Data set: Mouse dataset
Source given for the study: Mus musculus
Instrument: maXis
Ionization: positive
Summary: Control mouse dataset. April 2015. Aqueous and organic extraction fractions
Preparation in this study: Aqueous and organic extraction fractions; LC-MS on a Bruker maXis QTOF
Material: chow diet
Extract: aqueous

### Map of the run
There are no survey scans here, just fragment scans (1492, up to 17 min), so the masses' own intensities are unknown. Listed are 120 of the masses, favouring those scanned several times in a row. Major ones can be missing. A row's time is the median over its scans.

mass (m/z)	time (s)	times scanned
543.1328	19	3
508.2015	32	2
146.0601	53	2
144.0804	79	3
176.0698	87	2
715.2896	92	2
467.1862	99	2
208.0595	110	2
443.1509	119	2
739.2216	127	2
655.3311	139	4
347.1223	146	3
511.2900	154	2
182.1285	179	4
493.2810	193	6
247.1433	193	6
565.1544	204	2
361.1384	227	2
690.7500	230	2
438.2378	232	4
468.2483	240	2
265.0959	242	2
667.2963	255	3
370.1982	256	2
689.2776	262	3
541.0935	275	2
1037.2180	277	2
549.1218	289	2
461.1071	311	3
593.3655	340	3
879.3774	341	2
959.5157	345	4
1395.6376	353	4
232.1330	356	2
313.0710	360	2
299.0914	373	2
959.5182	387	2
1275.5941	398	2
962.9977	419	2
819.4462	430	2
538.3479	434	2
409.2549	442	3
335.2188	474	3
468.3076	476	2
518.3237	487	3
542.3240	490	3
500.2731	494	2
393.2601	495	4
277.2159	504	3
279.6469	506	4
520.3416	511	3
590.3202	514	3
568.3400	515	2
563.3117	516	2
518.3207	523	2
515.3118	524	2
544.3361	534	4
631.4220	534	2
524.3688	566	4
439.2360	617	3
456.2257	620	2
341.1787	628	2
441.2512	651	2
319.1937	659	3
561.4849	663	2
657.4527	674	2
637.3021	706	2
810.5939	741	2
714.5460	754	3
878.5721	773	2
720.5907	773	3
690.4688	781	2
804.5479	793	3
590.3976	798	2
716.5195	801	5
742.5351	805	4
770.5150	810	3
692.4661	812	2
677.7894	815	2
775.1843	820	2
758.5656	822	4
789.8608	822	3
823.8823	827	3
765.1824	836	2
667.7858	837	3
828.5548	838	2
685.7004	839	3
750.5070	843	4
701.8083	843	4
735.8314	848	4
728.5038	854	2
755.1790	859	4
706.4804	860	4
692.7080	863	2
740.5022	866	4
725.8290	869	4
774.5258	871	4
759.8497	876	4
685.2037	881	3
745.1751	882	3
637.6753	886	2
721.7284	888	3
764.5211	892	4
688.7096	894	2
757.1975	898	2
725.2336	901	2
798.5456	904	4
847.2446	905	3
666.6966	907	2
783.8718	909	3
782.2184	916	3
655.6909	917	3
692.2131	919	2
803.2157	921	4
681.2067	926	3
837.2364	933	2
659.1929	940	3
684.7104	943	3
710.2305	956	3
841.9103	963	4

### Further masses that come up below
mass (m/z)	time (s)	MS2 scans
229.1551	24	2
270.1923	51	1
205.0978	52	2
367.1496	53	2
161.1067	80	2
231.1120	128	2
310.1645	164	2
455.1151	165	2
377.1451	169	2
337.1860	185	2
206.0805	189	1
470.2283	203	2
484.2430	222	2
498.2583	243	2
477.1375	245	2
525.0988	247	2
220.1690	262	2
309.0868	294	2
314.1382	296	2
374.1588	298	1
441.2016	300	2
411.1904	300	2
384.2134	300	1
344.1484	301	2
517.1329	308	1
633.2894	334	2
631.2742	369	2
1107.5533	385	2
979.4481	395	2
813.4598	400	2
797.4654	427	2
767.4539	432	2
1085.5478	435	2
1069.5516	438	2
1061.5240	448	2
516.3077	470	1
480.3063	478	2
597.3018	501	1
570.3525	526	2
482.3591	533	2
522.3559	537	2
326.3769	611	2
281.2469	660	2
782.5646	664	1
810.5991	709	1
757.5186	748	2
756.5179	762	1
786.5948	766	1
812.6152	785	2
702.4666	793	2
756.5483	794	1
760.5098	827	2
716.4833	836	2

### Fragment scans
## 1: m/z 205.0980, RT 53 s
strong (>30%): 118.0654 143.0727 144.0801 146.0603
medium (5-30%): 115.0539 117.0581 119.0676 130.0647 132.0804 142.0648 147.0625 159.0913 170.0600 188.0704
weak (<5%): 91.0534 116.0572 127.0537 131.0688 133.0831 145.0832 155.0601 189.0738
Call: Assigned ions: 146.0603 C9H8NO+, 118.0654 C8H8N+. Neutral formula C11H12N2O2 ([M+H]+); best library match Tryptophan, SMILES NC(Cc1c[nH]c2ccccc12)C(=O)O. Class: Organoheterocyclic compounds > Indoles and derivatives.

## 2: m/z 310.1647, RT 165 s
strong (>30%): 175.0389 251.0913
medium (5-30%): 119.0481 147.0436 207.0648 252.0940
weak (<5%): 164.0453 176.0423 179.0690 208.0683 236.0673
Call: The precursor loses C3H9N (trimethylamine) to 251.0913. Level 2: Sinapine | C16H24NO5 | [M]+ | COc1cc(C=CC(=O)OCC[N+](C)(C)C)cc(OC)c1O. Belongs to Cinnamic acids and derivatives.

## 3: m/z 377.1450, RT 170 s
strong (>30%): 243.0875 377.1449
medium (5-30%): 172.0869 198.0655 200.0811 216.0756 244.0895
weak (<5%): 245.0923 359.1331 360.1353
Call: Assigned ions: 243.0875 C12H11N4O2+, 172.0869 C10H10N3+. Formula C17H20N4O6, ion [M+H]+. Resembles Riboflavin (Cc1cc2nc3c(O)nc(=O)nc-3n(CC(O)C(O)C(O)CO)c2cc1C) but not peak for peak; possibly an isomer. Compound class: Organoheterocyclic compounds / Pteridines and derivatives.

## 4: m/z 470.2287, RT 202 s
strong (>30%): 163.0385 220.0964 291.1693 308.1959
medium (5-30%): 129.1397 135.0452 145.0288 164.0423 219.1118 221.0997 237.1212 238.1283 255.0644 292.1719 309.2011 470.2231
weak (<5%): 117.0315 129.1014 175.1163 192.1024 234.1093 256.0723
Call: The precursor loses C9H6O3 (a caffeoyl unit) to 308.1959. Diagnostic: 163.0385 caffeoyl acylium. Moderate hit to Di-caffeoyl-spermidine, O=C(C=Cc1ccc(O)c(O)c1)NCCCCNCCCNC(=O)C=Cc1ccc(O)c(O)c1; C25H31N3O6 as [M+H]+. The formula is firmer than the structure.

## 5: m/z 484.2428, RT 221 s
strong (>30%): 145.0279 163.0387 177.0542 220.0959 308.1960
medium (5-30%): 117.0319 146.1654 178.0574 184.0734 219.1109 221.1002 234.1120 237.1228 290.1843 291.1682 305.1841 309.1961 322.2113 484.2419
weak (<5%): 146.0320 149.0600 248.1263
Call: Assigned product ions: 220.0959 C12H14NO3+, 177.0542 C10H9O3+. C26H33N3O6, [M+H]+: Caffeoyl,feruloyl-spermidine or an isomer (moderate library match). c1cc(C=CC(=O)NCCCNCCCCNC(=O)C=Cc2ccc(O)c(OC)c2)cc(O)c1O. Class: Cinnamic acids and derivatives.

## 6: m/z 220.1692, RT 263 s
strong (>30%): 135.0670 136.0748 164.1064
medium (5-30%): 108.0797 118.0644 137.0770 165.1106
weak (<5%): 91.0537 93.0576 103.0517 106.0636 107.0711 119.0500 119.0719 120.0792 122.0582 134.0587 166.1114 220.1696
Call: Losses from the precursor: C4H8 to 164.1064. Assigned ions: 164.1064 C10H14NO+, 136.0748 C8H10NO+, 118.0644 C8H8N+. [M+H]+ of C14H21NO; best candidate, uncertain: 6-Ethoxy-2,3,4-trimethyl-1,2,3,4-tetrahydroquinoline, CCOc1ccc2c(c1)C(C)CC(C)(C)N2. Likely class: Quinolines and derivatives.
Ranked candidates for C14H21NO [M+H]+: 6-Ethoxy-2,3,4-trimethyl-1,2,3,4-tetrahydroquinoline, CCOc1ccc2c(c1)C(C)CC(C)(C)N2 57%; 8-ethoxy-2,2,4-trimethyl-3,4-dihydro-1H-quinoline, CCOc1cccc2c1NC(C)(C)CC2C 22%; 7-ethoxy-2,2,4-trimethyl-3,4-dihydro-1H-quinoline, CCOc1ccc2c(c1)NC(C)(C)CC2C 5%; 7-ethoxy-1,1,3-trimethyl-2,3-dihydroinden-4-amine, CCOc1ccc(N)c2c1C(C)(C)CC2C 4%; something else 12%

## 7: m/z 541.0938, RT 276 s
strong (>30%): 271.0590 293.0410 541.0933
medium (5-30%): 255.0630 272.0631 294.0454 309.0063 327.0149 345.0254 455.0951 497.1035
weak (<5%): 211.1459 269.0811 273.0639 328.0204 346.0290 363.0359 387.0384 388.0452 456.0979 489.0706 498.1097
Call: Losses from the precursor: CO2 to 497.1035, C3H2O3 to 455.0951. Fragment formulas: 293.0410 C15H10NaO5+, 271.0590 C15H11O5+. [M+Na]+ of C24H22O13; probably Malonylgenistin, O=C(O)CC(=O)OCC1OC(Oc2cc(O)c3c(=O)c(-c4ccc(O)cc4)coc3c2)C(O)C(O)C1O or a near isomer.
Ranked candidates for C24H22O13 [M+Na]+: Malonylgenistin, O=C(O)CC(=O)OCC1OC(Oc2cc(O)c3c(=O)c(-c4ccc(O)cc4)coc3c2)C(O)C(O)C1O 22%; O=C(O)CC(=O)OCC1OC(Oc2cc(O)c3c(=O)cc(-c4ccc(O)cc4)oc3c2)C(O)C(O)C1O 16%; something else 62%

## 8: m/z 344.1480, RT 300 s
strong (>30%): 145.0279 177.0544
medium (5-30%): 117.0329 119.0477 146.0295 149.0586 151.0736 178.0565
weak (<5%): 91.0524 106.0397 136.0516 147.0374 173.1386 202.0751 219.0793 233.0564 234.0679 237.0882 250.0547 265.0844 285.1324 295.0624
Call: Fragment formulas: 177.0544 C10H9O3+, 145.0279 C9H5O2+. [M+H]+ of C19H21NO5. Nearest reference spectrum n-feruloyl-3-methoxytyramine, COc1cc(C=CC(O)=NCCc2ccc(O)c(OC)c2)ccc1O; the fit is partial, so an isomer is as likely. (Phenylpropanoids and polyketides > Cinnamic acids and derivatives)

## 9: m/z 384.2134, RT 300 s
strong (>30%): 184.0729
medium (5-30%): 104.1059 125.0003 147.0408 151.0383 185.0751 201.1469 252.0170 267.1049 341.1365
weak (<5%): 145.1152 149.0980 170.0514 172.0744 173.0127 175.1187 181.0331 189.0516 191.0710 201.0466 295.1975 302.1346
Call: Fragments: 201.1469 C11H21O3+, 189.0516 C4H14O6P+, 184.0729 C5H15NO4P+, 151.0383 C8H7O3+, 125.0003 C2H6O4P+, 104.1059 C5H14NO+. Likely the lipid LPC 8:0 (C16H34NO7P, [M+H]+).

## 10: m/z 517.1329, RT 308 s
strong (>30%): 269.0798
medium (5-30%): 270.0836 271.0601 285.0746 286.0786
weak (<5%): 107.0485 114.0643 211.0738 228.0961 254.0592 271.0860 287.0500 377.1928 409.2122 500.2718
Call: Fragment formulas: 285.0746 C16H13O5+, 271.0601 C15H11O5+, 269.0798 C16H13O4+. Tentatively 6'-Malonyl Ononin, COc1ccc(-c2coc3cc(OC4OC(COC(=O)CC(=O)O)C(O)C(O)C4O)ccc3c2=O)cc1 or a related isomer (C25H24O12, [M+H]+).

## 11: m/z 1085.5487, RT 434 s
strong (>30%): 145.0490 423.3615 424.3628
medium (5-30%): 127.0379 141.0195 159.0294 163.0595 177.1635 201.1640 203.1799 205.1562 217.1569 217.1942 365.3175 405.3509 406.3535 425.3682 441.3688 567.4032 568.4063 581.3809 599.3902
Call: Fragment formulas: 423.3615 C30H47O+, 145.0490 C6H9O4+. Tentatively CC1=C(O)C(=O)CC(OC2CC(C)(C)CC3C4=CCC5C6(C)CCC(OC7OC(C(=O)O)C(O)C(O)C7OC7OC(CO)C(O)C(O)C7OC7OC(CO)C(O)C(O)C7O)C(C)(CO)C6CCC5(C)C4(C)CCC23C)O1 or a related isomer (C54H84O22, [M+H]+). Likely class: Prenol lipids.

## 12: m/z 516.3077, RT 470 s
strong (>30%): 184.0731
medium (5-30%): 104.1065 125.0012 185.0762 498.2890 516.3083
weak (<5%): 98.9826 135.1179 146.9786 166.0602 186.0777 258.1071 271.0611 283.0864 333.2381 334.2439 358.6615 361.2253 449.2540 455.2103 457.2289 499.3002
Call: Assigned product ions: 184.0731 C5H15NO4P+, 104.1065 C5H14NO+. A weak lead: LPC 18:4, C26H46NO7P, [M+H]+.

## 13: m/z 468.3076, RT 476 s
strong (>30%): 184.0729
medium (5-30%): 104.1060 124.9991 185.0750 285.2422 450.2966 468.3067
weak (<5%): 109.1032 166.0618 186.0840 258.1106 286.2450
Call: Assigned ions: 184.0729 C5H15NO4P+, 104.1060 C5H14NO+. Fragments are those of a lysophosphatidylcholine. Mass fits LPC 14:0, C22H46NO7P, as [M+H]+.

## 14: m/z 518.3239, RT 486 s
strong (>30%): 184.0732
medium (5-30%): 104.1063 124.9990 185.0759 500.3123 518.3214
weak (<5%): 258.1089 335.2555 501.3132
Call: Assigned product ions: 500.3123 C26H47NO6P+, 258.1089 C8H21NO6P+, 184.0732 C5H15NO4P+, 124.9990 C2H6O4P+, 104.1063 C5H14NO+. Fragments are those of a lysophosphatidylcholine. Mass fits LPC 18:3, C26H48NO7P, as [M+H]+.

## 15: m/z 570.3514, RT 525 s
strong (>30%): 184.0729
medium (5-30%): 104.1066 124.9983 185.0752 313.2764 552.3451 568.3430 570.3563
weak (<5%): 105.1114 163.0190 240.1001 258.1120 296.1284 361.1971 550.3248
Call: Fragment formulas: 552.3451 C30H51NO6P+, 184.0729 C5H15NO4P+, 124.9983 C2H6O4P+, 104.1066 C5H14NO+. lysophosphatidylcholine; LPC 22:5; C30H52NO7P; [M+H]+. Double-bond position and branching are not determined.

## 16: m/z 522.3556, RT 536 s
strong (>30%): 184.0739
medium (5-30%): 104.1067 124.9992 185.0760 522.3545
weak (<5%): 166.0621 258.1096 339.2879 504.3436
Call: Fragments: 504.3436 C26H51NO6P+, 124.9992 C2H6O4P+, 104.1067 C5H14NO+. LPC 18:1, C26H52NO7P, [M+H]+; lysophosphatidylcholine by its class-specific fragments.

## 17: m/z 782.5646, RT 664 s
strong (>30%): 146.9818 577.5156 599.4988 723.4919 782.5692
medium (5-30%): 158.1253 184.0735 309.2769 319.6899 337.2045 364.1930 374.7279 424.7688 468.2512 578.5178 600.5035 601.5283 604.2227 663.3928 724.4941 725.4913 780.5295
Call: Losses from the precursor: C3H9N to 723.4919. Peaks explained: 723.4919 C39H73NaO8P+, 146.9818 C2H5NaO4P+. Likely the lipid PC 34:1 (C42H82NO8P, [M+Na]+).

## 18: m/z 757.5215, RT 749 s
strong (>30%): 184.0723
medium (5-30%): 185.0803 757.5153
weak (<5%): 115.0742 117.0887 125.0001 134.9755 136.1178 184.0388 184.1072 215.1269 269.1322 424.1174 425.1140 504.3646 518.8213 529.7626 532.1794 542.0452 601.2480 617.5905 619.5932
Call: Peaks explained: 184.0723 C5H15NO4P+, 125.0001 C2H6O4P+. A weak lead: SM 39:9;O2, C44H73N2O6P, [M+H]+.

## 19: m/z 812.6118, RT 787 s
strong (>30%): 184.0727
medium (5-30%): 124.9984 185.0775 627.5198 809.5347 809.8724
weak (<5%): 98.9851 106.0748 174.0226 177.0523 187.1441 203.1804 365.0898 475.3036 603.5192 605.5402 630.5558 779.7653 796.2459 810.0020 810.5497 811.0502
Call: [M+H]+ of PC 38:3, C46H86NO8P (rule-based lipid annotation).

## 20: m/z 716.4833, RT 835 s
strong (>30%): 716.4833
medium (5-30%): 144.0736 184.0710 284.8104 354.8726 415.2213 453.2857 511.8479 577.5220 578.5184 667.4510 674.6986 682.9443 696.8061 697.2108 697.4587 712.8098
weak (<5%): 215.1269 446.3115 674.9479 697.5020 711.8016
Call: A weak lead: PS O-32:3, C38H70NO9P, [M+H]+.

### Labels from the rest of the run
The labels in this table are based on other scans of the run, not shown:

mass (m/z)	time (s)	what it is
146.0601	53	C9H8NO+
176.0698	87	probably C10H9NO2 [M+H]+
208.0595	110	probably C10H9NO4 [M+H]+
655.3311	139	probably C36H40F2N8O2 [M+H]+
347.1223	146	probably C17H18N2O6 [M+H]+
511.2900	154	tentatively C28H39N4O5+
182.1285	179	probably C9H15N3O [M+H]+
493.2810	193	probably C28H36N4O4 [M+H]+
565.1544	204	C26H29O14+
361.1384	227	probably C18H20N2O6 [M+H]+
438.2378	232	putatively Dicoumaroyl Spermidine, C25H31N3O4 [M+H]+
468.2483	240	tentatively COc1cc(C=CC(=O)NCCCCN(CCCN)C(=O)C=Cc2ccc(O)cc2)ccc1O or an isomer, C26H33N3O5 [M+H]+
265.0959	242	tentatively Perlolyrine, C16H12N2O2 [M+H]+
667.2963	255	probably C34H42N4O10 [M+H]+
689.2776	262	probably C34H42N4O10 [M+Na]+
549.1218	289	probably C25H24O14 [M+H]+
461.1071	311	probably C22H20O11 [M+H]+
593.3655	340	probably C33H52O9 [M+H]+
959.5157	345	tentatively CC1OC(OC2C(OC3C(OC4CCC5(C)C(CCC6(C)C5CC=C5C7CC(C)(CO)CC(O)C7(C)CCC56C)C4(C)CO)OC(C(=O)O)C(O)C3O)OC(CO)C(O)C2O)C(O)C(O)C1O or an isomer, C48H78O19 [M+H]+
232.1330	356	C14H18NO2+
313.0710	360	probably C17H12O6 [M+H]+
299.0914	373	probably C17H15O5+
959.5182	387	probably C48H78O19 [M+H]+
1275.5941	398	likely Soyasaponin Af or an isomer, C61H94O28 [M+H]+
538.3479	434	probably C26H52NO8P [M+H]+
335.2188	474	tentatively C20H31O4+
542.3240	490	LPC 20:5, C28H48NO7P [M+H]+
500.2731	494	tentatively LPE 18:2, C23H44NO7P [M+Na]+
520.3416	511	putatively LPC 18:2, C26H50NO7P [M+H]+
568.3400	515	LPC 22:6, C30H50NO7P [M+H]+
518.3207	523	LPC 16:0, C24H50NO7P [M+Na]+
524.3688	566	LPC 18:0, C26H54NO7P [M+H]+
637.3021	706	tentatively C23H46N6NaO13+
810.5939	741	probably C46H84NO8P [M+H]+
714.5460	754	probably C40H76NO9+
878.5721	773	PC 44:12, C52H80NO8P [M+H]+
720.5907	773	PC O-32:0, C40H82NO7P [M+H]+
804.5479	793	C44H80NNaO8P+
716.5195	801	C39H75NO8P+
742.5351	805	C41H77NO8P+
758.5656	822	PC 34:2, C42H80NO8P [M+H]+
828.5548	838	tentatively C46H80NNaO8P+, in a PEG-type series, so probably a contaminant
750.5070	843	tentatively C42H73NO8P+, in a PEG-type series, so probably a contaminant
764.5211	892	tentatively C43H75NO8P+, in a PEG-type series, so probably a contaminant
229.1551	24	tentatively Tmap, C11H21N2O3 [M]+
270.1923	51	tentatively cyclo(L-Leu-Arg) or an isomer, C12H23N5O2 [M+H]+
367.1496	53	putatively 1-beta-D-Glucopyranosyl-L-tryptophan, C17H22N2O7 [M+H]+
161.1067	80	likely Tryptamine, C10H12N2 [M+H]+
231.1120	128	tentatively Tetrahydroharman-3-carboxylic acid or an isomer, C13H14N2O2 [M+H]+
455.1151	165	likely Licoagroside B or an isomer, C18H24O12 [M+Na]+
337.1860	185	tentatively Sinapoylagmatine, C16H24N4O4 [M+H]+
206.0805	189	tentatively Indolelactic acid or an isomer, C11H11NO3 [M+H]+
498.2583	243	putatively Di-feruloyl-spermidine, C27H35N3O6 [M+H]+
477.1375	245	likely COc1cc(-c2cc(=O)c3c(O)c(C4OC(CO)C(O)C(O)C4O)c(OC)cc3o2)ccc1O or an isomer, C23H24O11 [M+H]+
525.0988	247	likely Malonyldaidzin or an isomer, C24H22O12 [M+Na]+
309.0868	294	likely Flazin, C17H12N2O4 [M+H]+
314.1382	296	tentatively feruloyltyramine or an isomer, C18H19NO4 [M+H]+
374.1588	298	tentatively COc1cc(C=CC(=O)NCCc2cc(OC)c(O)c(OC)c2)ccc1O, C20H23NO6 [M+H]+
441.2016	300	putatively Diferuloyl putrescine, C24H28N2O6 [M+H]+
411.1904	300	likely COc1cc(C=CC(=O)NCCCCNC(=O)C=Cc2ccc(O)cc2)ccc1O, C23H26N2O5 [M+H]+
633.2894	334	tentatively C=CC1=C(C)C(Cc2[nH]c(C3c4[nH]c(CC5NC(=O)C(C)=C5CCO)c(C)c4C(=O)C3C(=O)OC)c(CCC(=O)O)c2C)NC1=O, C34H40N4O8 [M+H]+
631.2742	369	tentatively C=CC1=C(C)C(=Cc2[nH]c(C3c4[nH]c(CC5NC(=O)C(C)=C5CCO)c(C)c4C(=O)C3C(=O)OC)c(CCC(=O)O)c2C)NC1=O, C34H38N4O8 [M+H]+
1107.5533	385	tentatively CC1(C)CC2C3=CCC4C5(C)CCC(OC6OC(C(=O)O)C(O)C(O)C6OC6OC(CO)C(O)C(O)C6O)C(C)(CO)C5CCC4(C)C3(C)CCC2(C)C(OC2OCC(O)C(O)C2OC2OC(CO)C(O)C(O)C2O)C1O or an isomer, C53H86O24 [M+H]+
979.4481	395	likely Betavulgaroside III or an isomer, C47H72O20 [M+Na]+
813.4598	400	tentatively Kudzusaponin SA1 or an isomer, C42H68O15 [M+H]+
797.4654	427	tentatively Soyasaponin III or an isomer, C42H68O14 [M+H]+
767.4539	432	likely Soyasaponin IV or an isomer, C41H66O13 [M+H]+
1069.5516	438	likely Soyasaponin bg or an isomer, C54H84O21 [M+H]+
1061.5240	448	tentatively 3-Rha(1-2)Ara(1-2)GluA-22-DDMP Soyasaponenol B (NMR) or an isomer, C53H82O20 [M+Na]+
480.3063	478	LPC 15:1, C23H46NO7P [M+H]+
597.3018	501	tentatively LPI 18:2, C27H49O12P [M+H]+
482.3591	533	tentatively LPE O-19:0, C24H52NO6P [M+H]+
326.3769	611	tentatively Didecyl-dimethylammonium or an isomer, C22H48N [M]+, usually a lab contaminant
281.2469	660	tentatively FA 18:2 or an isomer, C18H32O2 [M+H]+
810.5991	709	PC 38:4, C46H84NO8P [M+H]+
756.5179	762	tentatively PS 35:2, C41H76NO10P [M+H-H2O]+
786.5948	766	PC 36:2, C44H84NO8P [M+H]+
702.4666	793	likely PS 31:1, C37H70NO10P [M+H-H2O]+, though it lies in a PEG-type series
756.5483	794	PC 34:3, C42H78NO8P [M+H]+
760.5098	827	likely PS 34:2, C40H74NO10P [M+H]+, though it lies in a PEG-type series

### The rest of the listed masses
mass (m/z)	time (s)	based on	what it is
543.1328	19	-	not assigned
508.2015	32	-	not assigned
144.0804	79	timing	probably [M+H-NH3]+ of the molecule that gives 161.1067 (likely Tryptamine)
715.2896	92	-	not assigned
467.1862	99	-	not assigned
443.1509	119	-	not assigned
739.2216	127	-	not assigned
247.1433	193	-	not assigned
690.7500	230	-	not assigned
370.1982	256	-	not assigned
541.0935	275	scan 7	likely Malonylgenistin or an isomer, C24H22O13 [M+Na]+
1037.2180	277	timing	probably [2M+H]+ of the molecule that gives 541.0935 (likely Malonylgenistin or an isomer)
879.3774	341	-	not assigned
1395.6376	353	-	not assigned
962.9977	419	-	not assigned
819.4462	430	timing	probably [M+Na]+ of the molecule that gives 797.4654 (tentatively Soyasaponin III or an isomer)
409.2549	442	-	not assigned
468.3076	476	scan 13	LPC 14:0, C22H46NO7P [M+H]+
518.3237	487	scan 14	LPC 18:3, C26H48NO7P [M+H]+
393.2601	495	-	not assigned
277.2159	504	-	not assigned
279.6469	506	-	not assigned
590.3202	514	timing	probably [M+Na]+ of the molecule that gives 568.3400 (LPC 22:6)
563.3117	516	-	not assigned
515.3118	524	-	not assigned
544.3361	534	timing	probably [M+Na]+ of the molecule that gives 522.3559 (LPC 18:1)
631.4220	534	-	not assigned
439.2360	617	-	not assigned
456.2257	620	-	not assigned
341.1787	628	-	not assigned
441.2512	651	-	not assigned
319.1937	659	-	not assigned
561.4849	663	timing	probably [2M+H]+ of the molecule that gives 281.2469 (tentatively FA 18:2 or an isomer)
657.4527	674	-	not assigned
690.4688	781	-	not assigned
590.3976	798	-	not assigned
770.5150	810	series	probably an ethoxylated polymer, in a series with steps of C2H4O
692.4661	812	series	probably an ethoxylated polymer, in a series with steps of C2H4O
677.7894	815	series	probably an ethoxylated polymer, in a series with steps of C2H4O
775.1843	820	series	probably an ethoxylated polymer, in a series with steps of C2H4O
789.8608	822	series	probably an ethoxylated polymer, in a series with steps of C2H4O
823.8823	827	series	probably an ethoxylated polymer, in a series with steps of C2H4O
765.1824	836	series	probably an ethoxylated polymer, in a series with steps of C2H4O
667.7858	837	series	probably an ethoxylated polymer, in a series with steps of C2H4O
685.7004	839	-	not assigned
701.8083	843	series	probably an ethoxylated polymer, in a series with steps of C2H4O
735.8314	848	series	probably an ethoxylated polymer, in a series with steps of C2H4O
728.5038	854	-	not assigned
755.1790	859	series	probably an ethoxylated polymer, in a series with steps of C2H4O
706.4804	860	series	probably an ethoxylated polymer, in a series with steps of C2H4O
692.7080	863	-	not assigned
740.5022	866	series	probably an ethoxylated polymer, in a series with steps of C2H4O
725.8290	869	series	probably an ethoxylated polymer, in a series with steps of C2H4O
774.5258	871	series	probably an ethoxylated polymer, in a series with steps of C2H4O
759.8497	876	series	probably an ethoxylated polymer, in a series with steps of C2H4O
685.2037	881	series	probably an ethoxylated polymer, in a series with steps of C2H4O
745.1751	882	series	probably an ethoxylated polymer, in a series with steps of C2H4O
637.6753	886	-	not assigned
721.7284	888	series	probably an ethoxylated polymer, in a series with steps of C2H4O
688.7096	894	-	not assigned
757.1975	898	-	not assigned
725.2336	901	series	probably an ethoxylated polymer, in a series with steps of C2H4O
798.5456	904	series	probably an ethoxylated polymer, in a series with steps of C2H4O
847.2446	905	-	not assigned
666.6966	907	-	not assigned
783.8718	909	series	probably an ethoxylated polymer, in a series with steps of C2H4O
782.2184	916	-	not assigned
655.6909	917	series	probably an ethoxylated polymer, in a series with steps of C2H4O
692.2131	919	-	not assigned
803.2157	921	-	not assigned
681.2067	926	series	probably an ethoxylated polymer, in a series with steps of C2H4O
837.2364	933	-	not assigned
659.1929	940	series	probably an ethoxylated polymer, in a series with steps of C2H4O
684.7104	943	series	probably an ethoxylated polymer, in a series with steps of C2H4O
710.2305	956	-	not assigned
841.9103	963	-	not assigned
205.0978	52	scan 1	putatively Tryptophan, C11H12N2O2 [M+H]+
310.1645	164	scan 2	putatively Sinapine, C16H24NO5 [M]+
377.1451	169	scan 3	tentatively Riboflavin or an isomer, C17H20N4O6 [M+H]+
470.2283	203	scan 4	tentatively Di-caffeoyl-spermidine or an isomer, C25H31N3O6 [M+H]+
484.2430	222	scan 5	tentatively Caffeoyl,feruloyl-spermidine or an isomer, C26H33N3O6 [M+H]+
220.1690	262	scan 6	tentatively 6-Ethoxy-2,3,4-trimethyl-1,2,3,4-tetrahydroquinoline, C14H21NO [M+H]+, usually a lab contaminant
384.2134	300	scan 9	likely LPC 8:0, C16H34NO7P [M+H]+, often an added standard
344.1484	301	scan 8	tentatively n-feruloyl-3-methoxytyramine or an isomer, C19H21NO5 [M+H]+
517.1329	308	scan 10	tentatively 6'-Malonyl Ononin or an isomer, C25H24O12 [M+H]+
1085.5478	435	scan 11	tentatively CC1=C(O)C(=O)CC(OC2CC(C)(C)CC3C4=CCC5C6(C)CCC(OC7OC(C(=O)O)C(O)C(O)C7OC7OC(CO)C(O)C(O)C7OC7OC(CO)C(O)C(O)C7O)C(C)(CO)C6CCC5(C)C4(C)CCC23C)O1 or an isomer, C54H84O22 [M+H]+
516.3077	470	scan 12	tentatively LPC 18:4, C26H46NO7P [M+H]+
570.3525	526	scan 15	LPC 22:5, C30H52NO7P [M+H]+
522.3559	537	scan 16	LPC 18:1, C26H52NO7P [M+H]+
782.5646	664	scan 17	likely PC 34:1, C42H82NO8P [M+Na]+
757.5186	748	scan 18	tentatively SM 39:9;O2, C44H73N2O6P [M+H]+
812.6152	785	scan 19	PC 38:3, C46H86NO8P [M+H]+
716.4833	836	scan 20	tentatively PS O-32:3, C38H70NO9P [M+H]+, though it lies in a PEG-type series

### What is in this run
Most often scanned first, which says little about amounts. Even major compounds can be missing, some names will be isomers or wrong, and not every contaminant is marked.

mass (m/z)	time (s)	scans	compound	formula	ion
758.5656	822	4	PC 34:2	C42H80NO8P	[M+H]+
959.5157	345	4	tentatively CC1OC(OC2C(OC3C(OC4CCC5(C)C(CCC6(C)C5CC=C5C7CC(C)(CO)CC(O)C7(C)CCC56C)C4(C)CO)OC(C(=O)O)C(O)C3O)OC(CO)C(O)C2O)C(O)C(O)C1O or an isomer	C48H78O19	[M+H]+
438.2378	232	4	putatively Dicoumaroyl Spermidine	C25H31N3O4	[M+H]+
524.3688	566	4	LPC 18:0	C26H54NO7P	[M+H]+
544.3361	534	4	LPC 18:1	C26H52NO7P	probably [M+Na]+
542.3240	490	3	LPC 20:5	C28H48NO7P	[M+H]+
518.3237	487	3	LPC 18:3	C26H48NO7P	[M+H]+
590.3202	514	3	LPC 22:6	C30H50NO7P	probably [M+Na]+
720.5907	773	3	PC O-32:0	C40H82NO7P	[M+H]+
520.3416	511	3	putatively LPC 18:2	C26H50NO7P	[M+H]+
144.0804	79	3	likely Tryptamine	C10H12N2	probably [M+H-NH3]+
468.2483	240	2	tentatively COc1cc(C=CC(=O)NCCCCN(CCCN)C(=O)C=Cc2ccc(O)cc2)ccc1O or an isomer	C26H33N3O5	[M+H]+
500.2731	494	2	tentatively LPE 18:2	C23H44NO7P	[M+Na]+
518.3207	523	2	LPC 16:0	C24H50NO7P	[M+Na]+
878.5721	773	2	PC 44:12	C52H80NO8P	[M+H]+
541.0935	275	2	likely Malonylgenistin or an isomer	C24H22O13	[M+Na]+
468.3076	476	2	LPC 14:0	C22H46NO7P	[M+H]+
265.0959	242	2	tentatively Perlolyrine	C16H12N2O2	[M+H]+
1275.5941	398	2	likely Soyasaponin Af or an isomer	C61H94O28	[M+H]+
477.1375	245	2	likely COc1cc(-c2cc(=O)c3c(O)c(C4OC(CO)C(O)C(O)C4O)c(OC)cc3o2)ccc1O or an isomer	C23H24O11	[M+H]+
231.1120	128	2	tentatively Tetrahydroharman-3-carboxylic acid or an isomer	C13H14N2O2	[M+H]+
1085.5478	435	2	tentatively CC1=C(O)C(=O)CC(OC2CC(C)(C)CC3C4=CCC5C6(C)CCC(OC7OC(C(=O)O)C(O)C(O)C7OC7OC(CO)C(O)C(O)C7OC7OC(CO)C(O)C(O)C7O)C(C)(CO)C6CCC5(C)C4(C)CCC23C)O1 or an isomer	C54H84O22	[M+H]+
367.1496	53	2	putatively 1-beta-D-Glucopyranosyl-L-tryptophan	C17H22N2O7	[M+H]+
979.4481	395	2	likely Betavulgaroside III or an isomer	C47H72O20	[M+Na]+
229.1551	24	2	tentatively Tmap	C11H21N2O3	[M]+
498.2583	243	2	putatively Di-feruloyl-spermidine	C27H35N3O6	[M+H]+
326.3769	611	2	tentatively Didecyl-dimethylammonium or an isomer, usually a lab contaminant	C22H48N	[M]+
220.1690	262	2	tentatively 6-Ethoxy-2,3,4-trimethyl-1,2,3,4-tetrahydroquinoline, usually a lab contaminant	C14H21NO	[M+H]+
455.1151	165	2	likely Licoagroside B or an isomer	C18H24O12	[M+Na]+
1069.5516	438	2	likely Soyasaponin bg or an isomer	C54H84O21	[M+H]+
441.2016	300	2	putatively Diferuloyl putrescine	C24H28N2O6	[M+H]+
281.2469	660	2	tentatively FA 18:2 or an isomer	C18H32O2	[M+H]+
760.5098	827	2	likely PS 34:2	C40H74NO10P	[M+H]+
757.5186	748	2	tentatively SM 39:9;O2	C44H73N2O6P	[M+H]+
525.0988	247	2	likely Malonyldaidzin or an isomer	C24H22O12	[M+Na]+
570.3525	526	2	LPC 22:5	C30H52NO7P	[M+H]+
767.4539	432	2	likely Soyasaponin IV or an isomer	C41H66O13	[M+H]+
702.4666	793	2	likely PS 31:1	C37H70NO10P	[M+H-H2O]+
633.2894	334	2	tentatively C=CC1=C(C)C(Cc2[nH]c(C3c4[nH]c(CC5NC(=O)C(C)=C5CCO)c(C)c4C(=O)C3C(=O)OC)c(CCC(=O)O)c2C)NC1=O	C34H40N4O8	[M+H]+
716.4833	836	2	tentatively PS O-32:3	C38H70NO9P	[M+H]+
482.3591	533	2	tentatively LPE O-19:0	C24H52NO6P	[M+H]+
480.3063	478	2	LPC 15:1	C23H46NO7P	[M+H]+
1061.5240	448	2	tentatively 3-Rha(1-2)Ara(1-2)GluA-22-DDMP Soyasaponenol B (NMR) or an isomer	C53H82O20	[M+Na]+
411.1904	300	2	likely COc1cc(C=CC(=O)NCCCCNC(=O)C=Cc2ccc(O)cc2)ccc1O	C23H26N2O5	[M+H]+
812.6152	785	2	PC 38:3	C46H86NO8P	[M+H]+
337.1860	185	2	tentatively Sinapoylagmatine	C16H24N4O4	[M+H]+
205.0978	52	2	putatively Tryptophan	C11H12N2O2	[M+H]+
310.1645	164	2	putatively Sinapine	C16H24NO5	[M]+
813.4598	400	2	tentatively Kudzusaponin SA1 or an isomer	C42H68O15	[M+H]+
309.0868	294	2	likely Flazin	C17H12N2O4	[M+H]+
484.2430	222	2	tentatively Caffeoyl,feruloyl-spermidine or an isomer	C26H33N3O6	[M+H]+
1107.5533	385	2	tentatively CC1(C)CC2C3=CCC4C5(C)CCC(OC6OC(C(=O)O)C(O)C(O)C6OC6OC(CO)C(O)C(O)C6O)C(C)(CO)C5CCC4(C)C3(C)CCC2(C)C(OC2OCC(O)C(O)C2OC2OC(CO)C(O)C(O)C2O)C1O or an isomer	C53H86O24	[M+H]+
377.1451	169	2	tentatively Riboflavin or an isomer	C17H20N4O6	[M+H]+
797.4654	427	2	tentatively Soyasaponin III or an isomer	C42H68O14	[M+H]+
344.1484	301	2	tentatively n-feruloyl-3-methoxytyramine or an isomer	C19H21NO5	[M+H]+
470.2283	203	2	tentatively Di-caffeoyl-spermidine or an isomer	C25H31N3O6	[M+H]+
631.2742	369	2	tentatively C=CC1=C(C)C(=Cc2[nH]c(C3c4[nH]c(CC5NC(=O)C(C)=C5CCO)c(C)c4C(=O)C3C(=O)OC)c(CCC(=O)O)c2C)NC1=O	C34H38N4O8	[M+H]+
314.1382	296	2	tentatively feruloyltyramine or an isomer	C18H19NO4	[M+H]+
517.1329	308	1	tentatively 6'-Malonyl Ononin or an isomer	C25H24O12	[M+H]+
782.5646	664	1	likely PC 34:1	C42H82NO8P	[M+Na]+
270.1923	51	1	tentatively cyclo(L-Leu-Arg) or an isomer	C12H23N5O2	[M+H]+
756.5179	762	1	tentatively PS 35:2	C41H76NO10P	[M+H-H2O]+
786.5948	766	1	PC 36:2	C44H84NO8P	[M+H]+
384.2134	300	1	likely LPC 8:0, often an added standard	C16H34NO7P	[M+H]+
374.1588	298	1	tentatively COc1cc(C=CC(=O)NCCc2cc(OC)c(O)c(OC)c2)ccc1O	C20H23NO6	[M+H]+
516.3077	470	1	tentatively LPC 18:4	C26H46NO7P	[M+H]+
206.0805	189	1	tentatively Indolelactic acid or an isomer	C11H11NO3	[M+H]+
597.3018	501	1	tentatively LPI 18:2	C27H49O12P	[M+H]+
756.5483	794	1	PC 34:3	C42H78NO8P	[M+H]+
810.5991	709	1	PC 38:4	C46H84NO8P	[M+H]+